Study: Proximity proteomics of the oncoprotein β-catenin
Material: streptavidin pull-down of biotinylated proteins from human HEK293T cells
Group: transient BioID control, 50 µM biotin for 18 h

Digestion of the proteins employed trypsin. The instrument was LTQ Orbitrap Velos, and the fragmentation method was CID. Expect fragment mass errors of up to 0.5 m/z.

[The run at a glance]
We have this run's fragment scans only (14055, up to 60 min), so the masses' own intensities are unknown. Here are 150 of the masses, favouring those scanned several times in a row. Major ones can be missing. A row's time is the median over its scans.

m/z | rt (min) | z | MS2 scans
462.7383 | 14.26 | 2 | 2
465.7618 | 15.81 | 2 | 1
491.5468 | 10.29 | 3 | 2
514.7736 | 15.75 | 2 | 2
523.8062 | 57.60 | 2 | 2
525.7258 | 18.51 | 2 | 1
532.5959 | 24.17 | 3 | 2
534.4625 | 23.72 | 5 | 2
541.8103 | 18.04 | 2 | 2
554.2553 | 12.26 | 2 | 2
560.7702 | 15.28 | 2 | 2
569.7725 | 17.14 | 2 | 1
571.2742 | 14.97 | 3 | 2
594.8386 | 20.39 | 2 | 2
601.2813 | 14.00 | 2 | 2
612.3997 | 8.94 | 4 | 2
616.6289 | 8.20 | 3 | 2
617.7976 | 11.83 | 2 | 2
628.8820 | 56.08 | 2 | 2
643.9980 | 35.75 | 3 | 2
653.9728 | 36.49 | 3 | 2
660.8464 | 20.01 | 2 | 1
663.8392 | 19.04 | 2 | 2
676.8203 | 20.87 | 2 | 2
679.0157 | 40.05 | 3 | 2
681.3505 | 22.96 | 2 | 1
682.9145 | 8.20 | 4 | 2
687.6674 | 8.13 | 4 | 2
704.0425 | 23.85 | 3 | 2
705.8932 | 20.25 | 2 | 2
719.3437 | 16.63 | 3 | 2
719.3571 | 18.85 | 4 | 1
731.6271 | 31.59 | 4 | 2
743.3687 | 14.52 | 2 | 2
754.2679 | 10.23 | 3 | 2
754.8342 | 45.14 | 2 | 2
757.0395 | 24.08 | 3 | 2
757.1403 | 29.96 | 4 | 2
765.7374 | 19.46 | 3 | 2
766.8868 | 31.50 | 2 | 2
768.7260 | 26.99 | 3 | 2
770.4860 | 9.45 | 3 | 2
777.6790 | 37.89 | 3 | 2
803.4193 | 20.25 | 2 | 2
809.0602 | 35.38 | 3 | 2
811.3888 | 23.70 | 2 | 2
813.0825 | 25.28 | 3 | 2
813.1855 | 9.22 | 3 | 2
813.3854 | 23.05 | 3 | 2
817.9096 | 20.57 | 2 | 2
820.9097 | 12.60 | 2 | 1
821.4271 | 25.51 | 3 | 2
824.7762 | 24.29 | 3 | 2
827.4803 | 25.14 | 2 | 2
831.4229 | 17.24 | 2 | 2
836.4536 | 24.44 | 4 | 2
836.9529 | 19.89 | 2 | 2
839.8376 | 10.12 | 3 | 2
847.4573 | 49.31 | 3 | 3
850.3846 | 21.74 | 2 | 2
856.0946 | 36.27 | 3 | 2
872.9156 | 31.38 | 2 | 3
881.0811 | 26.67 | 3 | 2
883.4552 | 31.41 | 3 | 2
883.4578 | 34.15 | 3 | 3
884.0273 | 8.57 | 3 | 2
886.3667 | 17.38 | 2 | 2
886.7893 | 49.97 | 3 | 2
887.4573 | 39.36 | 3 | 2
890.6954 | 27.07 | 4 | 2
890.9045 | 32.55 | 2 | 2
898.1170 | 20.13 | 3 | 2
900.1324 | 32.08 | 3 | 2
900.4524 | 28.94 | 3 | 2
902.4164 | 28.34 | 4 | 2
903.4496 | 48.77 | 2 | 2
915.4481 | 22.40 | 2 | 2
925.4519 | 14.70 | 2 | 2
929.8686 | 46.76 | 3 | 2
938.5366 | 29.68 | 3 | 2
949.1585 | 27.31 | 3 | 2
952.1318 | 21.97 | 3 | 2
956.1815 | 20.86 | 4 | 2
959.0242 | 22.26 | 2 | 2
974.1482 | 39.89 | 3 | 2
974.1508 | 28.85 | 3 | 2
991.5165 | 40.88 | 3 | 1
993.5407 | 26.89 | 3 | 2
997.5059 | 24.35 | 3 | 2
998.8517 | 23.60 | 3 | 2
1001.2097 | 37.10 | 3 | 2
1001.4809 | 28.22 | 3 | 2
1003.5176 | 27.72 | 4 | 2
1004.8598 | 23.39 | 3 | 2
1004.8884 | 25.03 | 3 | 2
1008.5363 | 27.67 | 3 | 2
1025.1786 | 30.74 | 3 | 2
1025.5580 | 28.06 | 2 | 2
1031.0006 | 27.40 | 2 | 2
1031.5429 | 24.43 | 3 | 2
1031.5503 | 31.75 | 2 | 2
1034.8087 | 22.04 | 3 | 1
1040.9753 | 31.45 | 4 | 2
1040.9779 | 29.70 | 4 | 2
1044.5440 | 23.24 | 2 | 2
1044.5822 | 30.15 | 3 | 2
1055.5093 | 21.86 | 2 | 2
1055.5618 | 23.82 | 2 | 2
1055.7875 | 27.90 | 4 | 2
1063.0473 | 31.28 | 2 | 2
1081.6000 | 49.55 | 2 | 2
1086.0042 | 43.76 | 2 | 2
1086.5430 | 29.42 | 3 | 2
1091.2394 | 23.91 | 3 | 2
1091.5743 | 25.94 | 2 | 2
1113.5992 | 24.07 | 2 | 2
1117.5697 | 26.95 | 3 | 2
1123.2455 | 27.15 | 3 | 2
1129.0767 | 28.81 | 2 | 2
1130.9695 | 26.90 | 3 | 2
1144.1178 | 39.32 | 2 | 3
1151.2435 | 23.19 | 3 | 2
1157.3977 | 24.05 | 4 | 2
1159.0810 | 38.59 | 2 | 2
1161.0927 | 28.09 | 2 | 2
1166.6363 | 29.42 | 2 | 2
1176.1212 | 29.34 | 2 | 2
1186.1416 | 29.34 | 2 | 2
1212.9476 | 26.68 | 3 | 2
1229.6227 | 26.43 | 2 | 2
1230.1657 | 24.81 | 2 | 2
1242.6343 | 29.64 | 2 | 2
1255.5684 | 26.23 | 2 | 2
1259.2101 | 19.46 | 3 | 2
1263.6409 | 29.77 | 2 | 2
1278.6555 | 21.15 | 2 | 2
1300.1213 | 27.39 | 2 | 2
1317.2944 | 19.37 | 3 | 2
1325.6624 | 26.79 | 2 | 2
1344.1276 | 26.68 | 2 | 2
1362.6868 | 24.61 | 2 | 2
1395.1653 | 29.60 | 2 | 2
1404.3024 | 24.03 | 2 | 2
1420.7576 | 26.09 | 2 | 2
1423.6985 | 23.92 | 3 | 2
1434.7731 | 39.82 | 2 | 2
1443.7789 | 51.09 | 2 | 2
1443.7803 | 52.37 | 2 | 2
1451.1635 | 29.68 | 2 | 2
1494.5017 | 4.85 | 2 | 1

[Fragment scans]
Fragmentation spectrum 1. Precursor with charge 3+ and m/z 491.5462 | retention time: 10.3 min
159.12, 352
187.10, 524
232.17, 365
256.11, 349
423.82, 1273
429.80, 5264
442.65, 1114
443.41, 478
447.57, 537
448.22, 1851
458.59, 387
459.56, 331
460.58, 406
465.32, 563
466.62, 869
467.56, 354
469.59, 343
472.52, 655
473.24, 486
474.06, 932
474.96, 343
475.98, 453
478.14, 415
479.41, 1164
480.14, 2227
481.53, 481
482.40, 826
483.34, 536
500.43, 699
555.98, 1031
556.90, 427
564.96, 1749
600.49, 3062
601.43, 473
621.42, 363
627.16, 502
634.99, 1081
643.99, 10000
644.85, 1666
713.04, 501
What each peak is: 232.17: y(2) | 627.16: y(5) | 442.65: y(7)(2+) | 500.43: y(8)(2+) | 564.96: y(9)(2+) | 600.49: y(10)(2+) | 643.99: y(11)(2+) | 429.80: y(11)(3+) | 187.10: b(2) | 474.06: b(5) | 423.82: b(8)(2+) | 474.96: b(5)+i
Best hit: GESAEDKEHEEGR
Probability: 99%
Source protein: Hepatoma-derived growth factor-related protein 2 (HDGFL2, Q7Z4V5)

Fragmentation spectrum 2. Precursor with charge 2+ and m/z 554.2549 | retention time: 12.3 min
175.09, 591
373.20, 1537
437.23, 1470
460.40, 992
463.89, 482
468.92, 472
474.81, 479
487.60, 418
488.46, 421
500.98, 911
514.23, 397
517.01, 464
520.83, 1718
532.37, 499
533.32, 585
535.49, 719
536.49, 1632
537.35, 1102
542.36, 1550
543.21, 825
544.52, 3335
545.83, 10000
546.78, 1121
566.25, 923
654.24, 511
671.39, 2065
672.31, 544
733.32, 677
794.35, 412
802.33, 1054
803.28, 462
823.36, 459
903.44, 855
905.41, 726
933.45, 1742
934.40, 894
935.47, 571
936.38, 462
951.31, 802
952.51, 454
What each peak is: 175.09: y(1) | 437.23: y(3) | 566.25: y(4) | 823.36: y(6) | 951.31: y(7) | 542.36: b(4) | 671.39: b(5) | 802.33: b(6) | 933.45: b(7) | 654.24: b(5)-NH3 | 514.23: a(4) | 905.41: a(7) | 672.31: b(5)+i | 803.28: b(6)+i | 952.51: y(7)+i
Best hit: RQQEEMMR
Probability: 99%
Source protein: Non-POU domain-containing octamer-binding protein (NONO, Q15233)

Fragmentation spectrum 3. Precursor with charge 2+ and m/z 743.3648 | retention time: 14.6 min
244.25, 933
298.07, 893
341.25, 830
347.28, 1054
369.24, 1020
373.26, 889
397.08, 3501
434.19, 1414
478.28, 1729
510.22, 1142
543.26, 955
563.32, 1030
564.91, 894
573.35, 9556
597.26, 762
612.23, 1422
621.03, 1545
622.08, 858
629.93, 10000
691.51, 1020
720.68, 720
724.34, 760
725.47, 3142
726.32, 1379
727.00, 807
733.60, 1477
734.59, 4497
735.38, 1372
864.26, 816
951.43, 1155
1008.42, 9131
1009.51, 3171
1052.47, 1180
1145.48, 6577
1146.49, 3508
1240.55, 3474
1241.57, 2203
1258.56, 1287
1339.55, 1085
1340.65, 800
What each peak is: 347.28: y(3) | 434.19: y(4) | 563.32: y(5) | 864.26: y(8) | 951.43: y(9) | 1008.42: y(10) | 1145.48: y(11) | 573.35: y(11)(2+) | 1258.56: y(12) | 629.93: y(12)(2+) | 341.25: b(3) | 478.28: b(4) | 369.24: b(7)(2+) | 1052.47: b(10) | 1339.55: b(13) | 734.59: prec-H2O(2+) | 1009.51: y(10)+i | 1146.49: y(11)+i | 1340.65: b(13)+i
Best hit: NIIHGSDSVESAEK
Probability: 99%
Source protein: Nucleoside diphosphate kinase A (NME1, P15531)

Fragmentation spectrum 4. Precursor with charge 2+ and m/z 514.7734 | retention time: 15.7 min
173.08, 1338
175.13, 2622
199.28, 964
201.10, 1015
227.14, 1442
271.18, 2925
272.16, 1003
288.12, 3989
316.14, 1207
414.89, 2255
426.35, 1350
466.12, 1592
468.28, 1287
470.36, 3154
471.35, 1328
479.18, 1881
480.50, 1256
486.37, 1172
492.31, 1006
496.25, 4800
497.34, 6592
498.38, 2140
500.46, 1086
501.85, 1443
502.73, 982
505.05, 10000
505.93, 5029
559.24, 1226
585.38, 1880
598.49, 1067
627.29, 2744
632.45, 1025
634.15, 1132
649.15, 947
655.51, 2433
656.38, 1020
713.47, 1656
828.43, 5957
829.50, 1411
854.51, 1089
What each peak is: 175.13: y(1) | 470.36: y(4) | 585.38: y(5) | 713.47: y(6) | 828.43: y(7) | 414.89: y(7)(2+) | 201.10: b(2) | 316.14: b(3) | 559.24: b(5) | 854.51: b(8) | 173.08: a(2) | 288.12: a(3) | 471.35: y(4)+i | 829.50: y(7)+i
Best hit: SLDQDPVVR
Probability: 99%
Source protein: Heat shock protein 105 kDa (HSPH1, Q92598)

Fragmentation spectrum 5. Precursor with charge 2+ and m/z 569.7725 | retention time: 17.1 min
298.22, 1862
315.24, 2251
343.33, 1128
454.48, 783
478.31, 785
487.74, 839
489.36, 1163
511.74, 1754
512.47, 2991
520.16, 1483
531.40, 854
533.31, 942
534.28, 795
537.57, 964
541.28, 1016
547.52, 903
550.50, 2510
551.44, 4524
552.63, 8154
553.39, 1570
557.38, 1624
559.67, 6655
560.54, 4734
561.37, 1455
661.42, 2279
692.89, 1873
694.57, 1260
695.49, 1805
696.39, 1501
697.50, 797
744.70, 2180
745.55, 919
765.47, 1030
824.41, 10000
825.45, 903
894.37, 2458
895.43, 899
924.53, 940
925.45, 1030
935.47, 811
What each peak is: 489.36: y(5) | 661.42: y(7) | 824.41: y(8) | 315.24: b(2) | 478.31: b(3) | 935.47: y(9)-NH3 | 298.22: b(2)-NH3 | 825.45: y(8)+i
Best hit: WQYGDSAVGR
Probability: 90%
Source protein: E3 ubiquitin-protein ligase XIAP (XIAP, P98170)

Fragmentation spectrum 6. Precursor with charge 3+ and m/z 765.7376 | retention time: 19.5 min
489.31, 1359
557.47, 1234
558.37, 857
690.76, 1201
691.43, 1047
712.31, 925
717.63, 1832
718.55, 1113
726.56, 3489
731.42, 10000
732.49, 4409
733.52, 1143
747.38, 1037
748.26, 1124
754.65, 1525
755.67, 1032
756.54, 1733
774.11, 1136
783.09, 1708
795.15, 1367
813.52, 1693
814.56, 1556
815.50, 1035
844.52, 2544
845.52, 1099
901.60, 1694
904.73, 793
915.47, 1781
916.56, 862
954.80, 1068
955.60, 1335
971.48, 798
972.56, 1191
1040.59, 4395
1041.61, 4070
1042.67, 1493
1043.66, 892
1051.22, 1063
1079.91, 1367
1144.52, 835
What each peak is: 731.42: y(7) | 844.52: y(8) | 915.47: y(9) | 1144.52: y(11) | 1051.22: y(19)(2+) | 1079.91: y(20)(2+) | 712.31: b(6) | 813.52: b(7) | 690.76: b(12)(2+) | 726.56: b(13)(2+) | 783.09: b(14)(2+) | 717.63: b(13)-H2O(2+) | 774.11: b(14)-H2O(2+) | 732.49: y(7)+i | 845.52: y(8)+i | 916.56: y(9)+i
Best hit: HGYEKPTPIQTQAIPAIMSGR
Probability: 99%
Source protein: Probable ATP-dependent RNA helicase DDX46 (DDX46, Q7L014)

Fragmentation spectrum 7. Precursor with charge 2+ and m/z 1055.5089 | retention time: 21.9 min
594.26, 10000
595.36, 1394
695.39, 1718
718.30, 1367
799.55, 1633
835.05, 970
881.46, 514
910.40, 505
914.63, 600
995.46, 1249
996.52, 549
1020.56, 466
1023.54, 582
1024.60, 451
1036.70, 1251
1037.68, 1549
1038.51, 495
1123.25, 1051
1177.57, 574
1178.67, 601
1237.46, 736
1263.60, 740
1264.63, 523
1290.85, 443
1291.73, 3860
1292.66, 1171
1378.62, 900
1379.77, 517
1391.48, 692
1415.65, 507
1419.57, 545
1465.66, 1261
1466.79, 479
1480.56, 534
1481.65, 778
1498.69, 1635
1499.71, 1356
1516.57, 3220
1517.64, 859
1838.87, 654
What each peak is: 594.26: y(5) | 695.39: y(6) | 881.46: y(7) | 995.46: y(8) | 1123.25: y(9) | 1291.73: y(11) | 1378.62: y(12) | 1465.66: y(13) | 1415.65: b(12) | 1516.57: b(13) | 1838.87: b(16) | 1177.57: y(10)-NH3 | 1498.69: b(13)-H2O | 595.36: y(5)+i | 996.52: y(8)+i | 1292.66: y(11)+i | 1379.77: y(12)+i | 1466.79: y(13)+i | 1499.71: b(13)-H2O+i | 1517.64: b(13)+i
Best hit: EWSLESSPAQNWTPPQPR
Probability: 99%
Source protein: ADP-ribosylation factor GTPase-activating protein 1 (ARFGAP1, Q8N6T3)

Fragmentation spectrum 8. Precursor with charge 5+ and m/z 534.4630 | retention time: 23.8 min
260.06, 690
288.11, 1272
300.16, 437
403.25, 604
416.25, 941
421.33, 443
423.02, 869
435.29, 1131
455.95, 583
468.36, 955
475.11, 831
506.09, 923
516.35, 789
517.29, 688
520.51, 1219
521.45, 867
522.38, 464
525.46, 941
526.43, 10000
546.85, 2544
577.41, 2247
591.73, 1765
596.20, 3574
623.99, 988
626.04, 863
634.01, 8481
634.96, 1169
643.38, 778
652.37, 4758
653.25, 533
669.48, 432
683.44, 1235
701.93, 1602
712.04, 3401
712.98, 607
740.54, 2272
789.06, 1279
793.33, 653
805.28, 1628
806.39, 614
What each peak is: 421.33: y(3) | 577.41: y(9)(2+) | 634.01: y(10)(2+) | 683.44: y(11)(2+) | 712.04: y(12)(2+) | 475.11: y(12)(3+) | 740.54: y(13)(2+) | 789.06: y(14)(2+) | 526.43: y(14)(3+) | 626.04: y(17)(3+) | 288.11: b(2) | 793.33: b(7) | 546.85: b(10)(2+) | 623.99: b(12)(2+) | 652.37: b(13)(2+) | 701.93: b(14)(2+) | 403.25: y(3)-H2O | 643.38: b(13)-H2O(2+) | 260.06: a(2)
Best hit: TWPDHGVPSDPGGVLDFLEEVHHK
Probability: 90%
Source protein: Tyrosine-protein phosphatase non-receptor type 11 (PTPN11, Q06124)

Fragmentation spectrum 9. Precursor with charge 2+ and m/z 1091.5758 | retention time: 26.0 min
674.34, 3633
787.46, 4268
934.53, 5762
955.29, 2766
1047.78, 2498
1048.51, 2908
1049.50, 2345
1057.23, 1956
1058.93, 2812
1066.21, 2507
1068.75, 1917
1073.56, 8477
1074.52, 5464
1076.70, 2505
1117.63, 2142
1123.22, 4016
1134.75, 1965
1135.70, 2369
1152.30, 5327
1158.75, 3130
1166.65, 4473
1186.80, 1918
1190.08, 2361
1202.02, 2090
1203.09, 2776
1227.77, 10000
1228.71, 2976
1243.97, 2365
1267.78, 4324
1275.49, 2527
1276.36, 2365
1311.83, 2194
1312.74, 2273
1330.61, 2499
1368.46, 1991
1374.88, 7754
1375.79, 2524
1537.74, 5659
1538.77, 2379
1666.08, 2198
What each peak is: 674.34: y(8) | 787.46: y(9) | 1227.77: y(13) | 1374.88: y(14) | 1537.74: y(15) | 1666.08: y(16) | 934.53: y(18)(2+) | 955.29: b(8) | 1228.71: y(13)+i | 1375.79: y(14)+i | 1538.77: y(15)+i
Best hit: VSQMAQYFEPLTLAAVGAASK
Probability: 90%
Source protein: Talin-1 (TLN1, Q9Y490)

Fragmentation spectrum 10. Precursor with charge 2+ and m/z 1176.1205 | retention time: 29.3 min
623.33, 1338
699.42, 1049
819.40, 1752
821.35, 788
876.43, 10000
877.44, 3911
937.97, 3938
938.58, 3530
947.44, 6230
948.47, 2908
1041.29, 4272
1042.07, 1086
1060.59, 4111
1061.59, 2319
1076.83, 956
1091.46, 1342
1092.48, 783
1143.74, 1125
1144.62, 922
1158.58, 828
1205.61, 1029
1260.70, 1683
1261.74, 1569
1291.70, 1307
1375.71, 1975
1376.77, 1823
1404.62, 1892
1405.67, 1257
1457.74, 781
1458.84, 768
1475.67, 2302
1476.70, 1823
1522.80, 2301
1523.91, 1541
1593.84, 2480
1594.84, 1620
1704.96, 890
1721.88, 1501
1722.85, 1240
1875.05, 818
What each peak is: 623.33: y(5) | 819.40: y(7) | 876.43: y(8) | 947.44: y(9) | 1060.59: y(10) | 1260.70: y(12) | 1375.71: y(13) | 1522.80: y(14) | 1593.84: y(15) | 1721.88: y(16) | 1041.29: y(19)(2+) | 1076.83: y(20)(2+) | 1091.46: b(11) | 1291.70: b(13) | 1404.62: b(14) | 1475.67: b(15) | 1457.74: b(15)-H2O | 877.44: y(8)+i | 1061.59: y(10)+i | 1092.48: b(11)+i | 1261.74: y(12)+i | 1376.77: y(13)+i | 1405.67: b(14)+i | 1476.70: b(15)+i | 1523.91: y(14)+i | 1594.84: y(15)+i | 1722.85: y(16)+i
Best hit: AGAAPYVQAFDSLLAGPVAEYLK
Probability: 99%
Source protein: Adenylyl cyclase-associated protein 1 (CAP1, Q01518)

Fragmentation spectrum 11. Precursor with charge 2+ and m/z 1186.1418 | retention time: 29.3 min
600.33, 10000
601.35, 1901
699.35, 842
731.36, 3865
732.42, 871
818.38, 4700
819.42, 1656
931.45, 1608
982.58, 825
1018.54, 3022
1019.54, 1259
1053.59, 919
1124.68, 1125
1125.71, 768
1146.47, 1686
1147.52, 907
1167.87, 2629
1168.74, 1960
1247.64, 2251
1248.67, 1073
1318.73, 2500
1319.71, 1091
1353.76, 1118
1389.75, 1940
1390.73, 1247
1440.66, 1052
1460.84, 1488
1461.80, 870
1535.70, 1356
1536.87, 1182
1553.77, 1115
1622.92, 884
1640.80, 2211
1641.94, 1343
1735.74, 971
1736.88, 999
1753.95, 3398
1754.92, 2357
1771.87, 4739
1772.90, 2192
What each peak is: 600.33: y(6) | 731.36: y(7) | 818.38: y(8) | 931.45: y(9) | 1018.54: y(10) | 1146.47: y(11) | 1247.64: y(12) | 1318.73: y(13) | 1389.75: y(14) | 1460.84: y(15) | 982.58: b(11) | 1053.59: b(12) | 1124.68: b(13) | 1353.76: b(15) | 1440.66: b(16) | 1553.77: b(17) | 1640.80: b(18) | 1771.87: b(19) | 1622.92: b(18)-H2O | 1753.95: b(19)-H2O | 601.35: y(6)+i | 732.42: y(7)+i | 819.42: y(8)+i | 1019.54: y(10)+i | 1125.71: b(13)+i | 1147.52: y(11)+i | 1248.67: y(12)+i | 1319.71: y(13)+i | 1390.73: y(14)+i | 1461.80: y(15)+i | 1641.94: b(18)+i | 1772.90: b(19)+i
Best hit: DLSAAGIGLLAAATQSLSMPASLGR
Probability: 90%
Source protein: Matrin-3 (MATR3, P43243)

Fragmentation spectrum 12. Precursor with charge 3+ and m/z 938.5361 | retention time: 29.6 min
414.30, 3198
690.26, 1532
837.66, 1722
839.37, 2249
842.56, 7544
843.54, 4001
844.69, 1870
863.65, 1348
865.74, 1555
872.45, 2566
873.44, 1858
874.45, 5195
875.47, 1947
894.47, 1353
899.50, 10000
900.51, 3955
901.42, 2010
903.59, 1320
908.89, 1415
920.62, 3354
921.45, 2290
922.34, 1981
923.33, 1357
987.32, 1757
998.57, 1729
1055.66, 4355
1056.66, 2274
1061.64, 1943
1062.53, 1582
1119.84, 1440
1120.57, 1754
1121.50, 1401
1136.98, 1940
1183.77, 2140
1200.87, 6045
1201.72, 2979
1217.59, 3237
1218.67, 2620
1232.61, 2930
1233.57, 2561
What each peak is: 414.30: y(4) | 842.56: y(8) | 899.50: y(9) | 998.57: y(10) | 1055.66: y(11) | 874.45: y(17)(2+) | 908.89: b(17)(2+) | 1200.87: b(23)(2+) | 865.74: y(17)-H2O(2+) | 843.54: y(8)+i | 900.51: y(9)+i | 1056.66: y(11)+i
Best hit: ITELLKPGDVLFDVFAGVGPFAIPVAK
Probability: 90%
Source protein: tRNA (guanine(37)-N(1))-methyltransferase (TRMT5, Q32P41)

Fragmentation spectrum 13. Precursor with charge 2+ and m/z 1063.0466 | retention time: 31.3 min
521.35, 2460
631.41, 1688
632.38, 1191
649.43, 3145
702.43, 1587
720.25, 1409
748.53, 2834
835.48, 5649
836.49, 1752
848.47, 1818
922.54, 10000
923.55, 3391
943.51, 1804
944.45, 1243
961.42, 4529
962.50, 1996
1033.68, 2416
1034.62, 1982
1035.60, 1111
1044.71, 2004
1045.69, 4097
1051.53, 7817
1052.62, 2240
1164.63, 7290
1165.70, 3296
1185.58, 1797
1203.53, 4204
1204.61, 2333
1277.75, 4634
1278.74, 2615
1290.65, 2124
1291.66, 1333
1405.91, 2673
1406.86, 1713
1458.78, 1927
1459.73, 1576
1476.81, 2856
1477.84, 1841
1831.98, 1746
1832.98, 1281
What each peak is: 521.35: y(4) | 649.43: y(5) | 748.53: y(6) | 835.48: y(7) | 922.54: y(8) | 1051.53: y(9) | 1164.63: y(10) | 1277.75: y(11) | 1405.91: y(12) | 720.25: b(7) | 848.47: b(8) | 961.42: b(9) | 1203.53: b(11) | 1290.65: b(12) | 1831.98: b(17) | 702.43: b(7)-H2O | 943.51: b(9)-H2O | 1185.58: b(11)-H2O | 1458.78: b(14)-H2O | 631.41: y(5)-H2O or b(6)-H2O | 1476.81: y(13) or b(14) | 836.49: y(7)+i | 923.55: y(8)+i | 962.50: b(9)+i | 1052.62: y(9)+i | 1165.70: y(10)+i | 1204.61: b(11)+i | 1278.74: y(11)+i | 1291.66: b(12)+i | 1406.86: y(12)+i | 1832.98: b(17)+i
Best hit: TFEEAAAQLLESSVQNLFK
Probability: 99%
Source protein: General transcription factor 3C polypeptide 4 (GTF3C4, Q9UKN8)

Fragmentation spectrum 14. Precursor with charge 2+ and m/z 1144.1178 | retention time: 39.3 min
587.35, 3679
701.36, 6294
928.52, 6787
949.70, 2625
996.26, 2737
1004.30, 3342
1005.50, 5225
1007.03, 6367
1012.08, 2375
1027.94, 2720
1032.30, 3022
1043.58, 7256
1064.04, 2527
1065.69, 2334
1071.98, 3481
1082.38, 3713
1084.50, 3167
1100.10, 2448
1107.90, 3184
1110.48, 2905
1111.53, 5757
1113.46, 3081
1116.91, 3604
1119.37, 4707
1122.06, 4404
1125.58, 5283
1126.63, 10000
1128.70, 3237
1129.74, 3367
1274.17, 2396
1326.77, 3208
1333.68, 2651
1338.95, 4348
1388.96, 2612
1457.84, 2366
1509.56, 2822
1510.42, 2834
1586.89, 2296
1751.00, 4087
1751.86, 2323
What each peak is: 587.35: y(5) | 701.36: y(6) | 928.52: y(9) | 1043.58: y(10) | 1326.77: y(13) | 1586.89: b(15)
Best hit: LLLEVTYEAIVDGGINPDSLR
Probability: 90%
Source protein: Fatty acid synthase (FASN, P49327)

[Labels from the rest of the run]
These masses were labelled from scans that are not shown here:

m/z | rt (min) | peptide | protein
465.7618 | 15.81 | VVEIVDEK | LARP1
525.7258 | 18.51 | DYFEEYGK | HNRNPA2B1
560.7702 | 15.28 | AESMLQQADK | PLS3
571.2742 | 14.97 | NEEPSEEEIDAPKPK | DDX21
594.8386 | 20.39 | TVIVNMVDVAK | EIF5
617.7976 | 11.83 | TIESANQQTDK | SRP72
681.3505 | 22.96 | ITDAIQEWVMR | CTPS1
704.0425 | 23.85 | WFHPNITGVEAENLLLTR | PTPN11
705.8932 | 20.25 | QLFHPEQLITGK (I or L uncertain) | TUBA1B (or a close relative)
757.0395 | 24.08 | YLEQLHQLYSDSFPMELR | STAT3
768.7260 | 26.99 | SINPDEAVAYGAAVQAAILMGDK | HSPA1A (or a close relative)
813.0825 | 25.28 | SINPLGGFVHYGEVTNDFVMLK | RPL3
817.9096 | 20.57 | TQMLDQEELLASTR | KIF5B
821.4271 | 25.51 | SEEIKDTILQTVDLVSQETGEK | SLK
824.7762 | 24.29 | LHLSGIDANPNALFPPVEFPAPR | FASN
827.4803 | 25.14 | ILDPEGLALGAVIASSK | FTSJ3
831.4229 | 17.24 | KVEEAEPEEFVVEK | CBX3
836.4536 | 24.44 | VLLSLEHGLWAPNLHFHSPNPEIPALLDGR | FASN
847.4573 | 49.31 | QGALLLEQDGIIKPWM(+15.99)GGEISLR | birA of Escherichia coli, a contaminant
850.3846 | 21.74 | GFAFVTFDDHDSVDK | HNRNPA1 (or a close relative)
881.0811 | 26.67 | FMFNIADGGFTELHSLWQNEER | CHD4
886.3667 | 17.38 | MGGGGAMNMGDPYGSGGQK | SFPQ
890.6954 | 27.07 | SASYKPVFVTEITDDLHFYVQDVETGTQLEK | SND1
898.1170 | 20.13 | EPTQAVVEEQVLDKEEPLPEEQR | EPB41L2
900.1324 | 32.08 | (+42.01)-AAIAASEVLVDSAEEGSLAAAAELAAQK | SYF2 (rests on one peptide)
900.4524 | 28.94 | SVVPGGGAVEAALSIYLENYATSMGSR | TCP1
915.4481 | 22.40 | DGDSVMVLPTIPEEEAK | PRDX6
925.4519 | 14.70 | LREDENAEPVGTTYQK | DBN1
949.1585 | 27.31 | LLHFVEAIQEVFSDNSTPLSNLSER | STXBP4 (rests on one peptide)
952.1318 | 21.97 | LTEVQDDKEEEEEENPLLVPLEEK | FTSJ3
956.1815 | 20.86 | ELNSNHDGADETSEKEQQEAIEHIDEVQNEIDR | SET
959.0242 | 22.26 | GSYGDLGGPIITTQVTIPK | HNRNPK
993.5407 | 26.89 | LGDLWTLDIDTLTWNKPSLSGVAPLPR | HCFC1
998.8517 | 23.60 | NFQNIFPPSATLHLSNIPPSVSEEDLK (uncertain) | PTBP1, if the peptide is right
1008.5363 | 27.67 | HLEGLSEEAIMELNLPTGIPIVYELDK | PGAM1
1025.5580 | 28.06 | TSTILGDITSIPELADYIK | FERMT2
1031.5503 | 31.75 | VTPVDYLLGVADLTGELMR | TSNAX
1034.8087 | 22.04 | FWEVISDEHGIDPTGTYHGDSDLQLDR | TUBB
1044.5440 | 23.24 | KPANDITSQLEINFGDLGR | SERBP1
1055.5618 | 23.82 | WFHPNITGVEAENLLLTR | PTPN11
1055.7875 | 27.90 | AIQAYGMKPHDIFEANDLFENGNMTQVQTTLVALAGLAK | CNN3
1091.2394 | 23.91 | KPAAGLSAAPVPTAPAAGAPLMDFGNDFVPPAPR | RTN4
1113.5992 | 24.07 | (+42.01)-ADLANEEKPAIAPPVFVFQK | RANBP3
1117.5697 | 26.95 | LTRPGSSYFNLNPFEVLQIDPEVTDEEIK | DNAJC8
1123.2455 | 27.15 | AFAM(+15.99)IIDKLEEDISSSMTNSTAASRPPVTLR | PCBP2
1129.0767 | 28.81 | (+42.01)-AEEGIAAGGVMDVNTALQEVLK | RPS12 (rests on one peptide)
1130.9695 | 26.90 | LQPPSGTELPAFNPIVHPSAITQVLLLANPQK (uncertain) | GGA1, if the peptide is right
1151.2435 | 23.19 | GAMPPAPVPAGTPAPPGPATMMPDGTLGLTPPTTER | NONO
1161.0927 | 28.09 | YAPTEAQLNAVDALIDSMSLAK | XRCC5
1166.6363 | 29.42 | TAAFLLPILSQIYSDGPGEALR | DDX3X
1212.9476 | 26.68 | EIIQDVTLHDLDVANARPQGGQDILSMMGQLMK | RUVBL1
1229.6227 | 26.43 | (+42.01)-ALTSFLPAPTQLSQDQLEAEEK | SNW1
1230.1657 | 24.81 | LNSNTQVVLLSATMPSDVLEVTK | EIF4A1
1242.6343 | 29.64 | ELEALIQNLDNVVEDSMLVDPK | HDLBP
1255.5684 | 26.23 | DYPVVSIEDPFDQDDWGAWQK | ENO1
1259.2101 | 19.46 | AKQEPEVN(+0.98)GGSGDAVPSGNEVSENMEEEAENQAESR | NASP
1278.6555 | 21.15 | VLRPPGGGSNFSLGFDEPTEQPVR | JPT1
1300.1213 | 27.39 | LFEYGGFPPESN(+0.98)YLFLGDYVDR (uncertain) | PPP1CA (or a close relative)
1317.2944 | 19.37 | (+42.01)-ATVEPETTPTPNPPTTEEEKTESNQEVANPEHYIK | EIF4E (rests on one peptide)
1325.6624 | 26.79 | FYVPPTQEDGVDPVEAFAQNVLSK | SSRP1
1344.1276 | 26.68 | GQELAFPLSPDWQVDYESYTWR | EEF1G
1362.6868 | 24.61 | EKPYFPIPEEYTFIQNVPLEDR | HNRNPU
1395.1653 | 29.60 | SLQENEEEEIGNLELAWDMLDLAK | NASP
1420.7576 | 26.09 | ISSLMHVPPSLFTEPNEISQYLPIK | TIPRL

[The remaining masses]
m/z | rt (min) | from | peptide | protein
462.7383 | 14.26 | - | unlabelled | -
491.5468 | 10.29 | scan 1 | GESAEDKEHEEGR | HDGFL2
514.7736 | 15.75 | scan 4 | SLDQDPVVR | HSPH1
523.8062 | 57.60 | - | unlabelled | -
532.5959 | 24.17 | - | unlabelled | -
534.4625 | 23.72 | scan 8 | TWPDHGVPSDPGGVLDFLEEVHHK | PTPN11
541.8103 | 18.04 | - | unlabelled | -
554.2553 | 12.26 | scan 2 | RQQEEMMR | NONO
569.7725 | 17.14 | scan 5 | WQYGDSAVGR | XIAP
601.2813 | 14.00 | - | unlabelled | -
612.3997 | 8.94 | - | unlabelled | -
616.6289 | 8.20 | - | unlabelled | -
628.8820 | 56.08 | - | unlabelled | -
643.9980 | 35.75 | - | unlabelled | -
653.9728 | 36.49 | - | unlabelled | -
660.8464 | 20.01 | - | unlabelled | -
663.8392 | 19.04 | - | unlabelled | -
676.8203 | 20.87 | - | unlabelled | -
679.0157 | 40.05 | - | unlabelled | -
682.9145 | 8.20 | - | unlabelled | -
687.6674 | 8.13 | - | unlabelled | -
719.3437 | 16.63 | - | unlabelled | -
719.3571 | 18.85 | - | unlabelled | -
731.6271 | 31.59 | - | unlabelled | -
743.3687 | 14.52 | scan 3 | NIIHGSDSVESAEK | NME1
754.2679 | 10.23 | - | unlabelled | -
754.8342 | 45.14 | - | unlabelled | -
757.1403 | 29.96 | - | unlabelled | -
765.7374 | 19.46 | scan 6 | HGYEKPTPIQTQAIPAIMSGR | DDX46
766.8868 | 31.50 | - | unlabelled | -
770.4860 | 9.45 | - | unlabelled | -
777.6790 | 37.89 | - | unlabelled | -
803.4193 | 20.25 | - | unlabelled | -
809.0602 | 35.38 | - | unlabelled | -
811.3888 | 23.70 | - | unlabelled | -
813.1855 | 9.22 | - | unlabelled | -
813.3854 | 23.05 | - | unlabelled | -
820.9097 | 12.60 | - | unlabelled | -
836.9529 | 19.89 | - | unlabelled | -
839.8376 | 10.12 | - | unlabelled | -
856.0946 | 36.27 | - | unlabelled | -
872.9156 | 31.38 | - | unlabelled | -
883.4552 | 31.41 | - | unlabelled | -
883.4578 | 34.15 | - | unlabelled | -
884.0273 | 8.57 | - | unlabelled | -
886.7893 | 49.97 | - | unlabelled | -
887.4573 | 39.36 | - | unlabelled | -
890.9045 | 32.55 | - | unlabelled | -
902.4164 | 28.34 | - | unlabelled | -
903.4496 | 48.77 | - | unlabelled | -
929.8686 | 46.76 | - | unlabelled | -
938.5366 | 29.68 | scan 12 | ITELLKPGDVLFDVFAGVGPFAIPVAK | TRMT5
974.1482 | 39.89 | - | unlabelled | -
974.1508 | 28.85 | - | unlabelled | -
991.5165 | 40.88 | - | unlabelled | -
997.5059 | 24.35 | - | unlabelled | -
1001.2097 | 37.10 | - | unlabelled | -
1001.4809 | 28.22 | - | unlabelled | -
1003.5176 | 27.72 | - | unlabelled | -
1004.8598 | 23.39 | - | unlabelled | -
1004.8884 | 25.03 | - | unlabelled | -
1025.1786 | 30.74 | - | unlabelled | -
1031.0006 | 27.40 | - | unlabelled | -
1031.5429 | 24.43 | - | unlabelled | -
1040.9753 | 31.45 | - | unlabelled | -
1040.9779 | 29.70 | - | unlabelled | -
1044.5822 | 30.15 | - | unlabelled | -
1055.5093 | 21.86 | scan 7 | EWSLESSPAQNWTPPQPR | ARFGAP1
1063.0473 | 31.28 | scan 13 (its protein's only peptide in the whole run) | TFEEAAAQLLESSVQNLFK | GTF3C4 (rests on one peptide)
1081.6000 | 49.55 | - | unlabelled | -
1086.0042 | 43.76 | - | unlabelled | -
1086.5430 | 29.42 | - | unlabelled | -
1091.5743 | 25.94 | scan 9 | VSQMAQYFEPLTLAAVGAASK | TLN1
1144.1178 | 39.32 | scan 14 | LLLEVTYEAIVDGGINPDSLR | FASN
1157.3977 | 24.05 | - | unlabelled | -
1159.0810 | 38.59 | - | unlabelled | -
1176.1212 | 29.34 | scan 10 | AGAAPYVQAFDSLLAGPVAEYLK | CAP1
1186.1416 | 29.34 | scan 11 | DLSAAGIGLLAAATQSLSMPASLGR | MATR3
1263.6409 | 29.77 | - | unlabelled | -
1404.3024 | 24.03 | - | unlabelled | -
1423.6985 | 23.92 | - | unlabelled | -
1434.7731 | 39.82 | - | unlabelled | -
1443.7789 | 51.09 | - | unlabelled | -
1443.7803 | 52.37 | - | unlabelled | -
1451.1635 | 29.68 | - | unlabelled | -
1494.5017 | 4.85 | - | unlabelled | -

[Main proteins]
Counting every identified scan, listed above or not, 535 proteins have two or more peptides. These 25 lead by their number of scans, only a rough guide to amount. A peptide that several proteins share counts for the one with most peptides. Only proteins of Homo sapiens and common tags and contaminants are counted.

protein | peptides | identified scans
Bifunctional ligase/repressor BirA (birA, P06709, Escherichia coli), a common contaminant | 48 | 904
Fatty acid synthase (FASN, P49327) | 92 | 209
Streptavidin (P22629, Streptomyces avidinii), a common contaminant | 5 | 108
T-complex protein 1 subunit theta (CCT8, P50990) | 34 | 93
Tubulin alpha-1B chain (TUBA1B, P68363) (or a close relative) | 16 | 79
Nucleophosmin (NPM1, P06748) | 9 | 61
SERPINE1 mRNA-binding protein 1 (SERBP1, Q8NC51) | 21 | 50
Heat shock 70 kDa protein 1A (HSPA1A, P0DMV8) | 22 | 39
Heterogeneous nuclear ribonucleoprotein K (HNRNPK, P61978) | 17 | 38
Poly [ADP-ribose] polymerase 1 (PARP1, P09874) | 26 | 34
Non-POU domain-containing octamer-binding protein (NONO, Q15233) | 18 | 34
Transgelin-2 (TAGLN2, P37802) | 7 | 33
Elongation factor 1-alpha 1 (EEF1A1, P68104) (or a close relative) | 12 | 28
Filamin-A (FLNA, P21333) | 25 | 27
Heterogeneous nuclear ribonucleoproteins A2/B1 (HNRNPA2B1, P22626) | 13 | 25
Talin-1 (TLN1, Q9Y490) | 20 | 23
Heat shock cognate 71 kDa protein (HSPA8, P11142) | 19 | 23
Splicing factor, proline- and glutamine-rich (SFPQ, P23246) | 17 | 23
Cold shock domain-containing protein E1 (CSDE1, O75534) | 17 | 21
Eukaryotic translation initiation factor 4B (EIF4B, P23588) | 15 | 21
Elongation factor 2 (EEF2, P13639) | 18 | 20
Heterogeneous nuclear ribonucleoprotein U (HNRNPU, Q00839) | 16 | 20
Pyruvate carboxylase, mitochondrial (PC, P11498) | 17 | 19
Ubiquitin-associated protein 2-like (UBAP2L, Q14157) | 15 | 19
Src substrate cortactin (CTTN, Q14247) | 17 | 18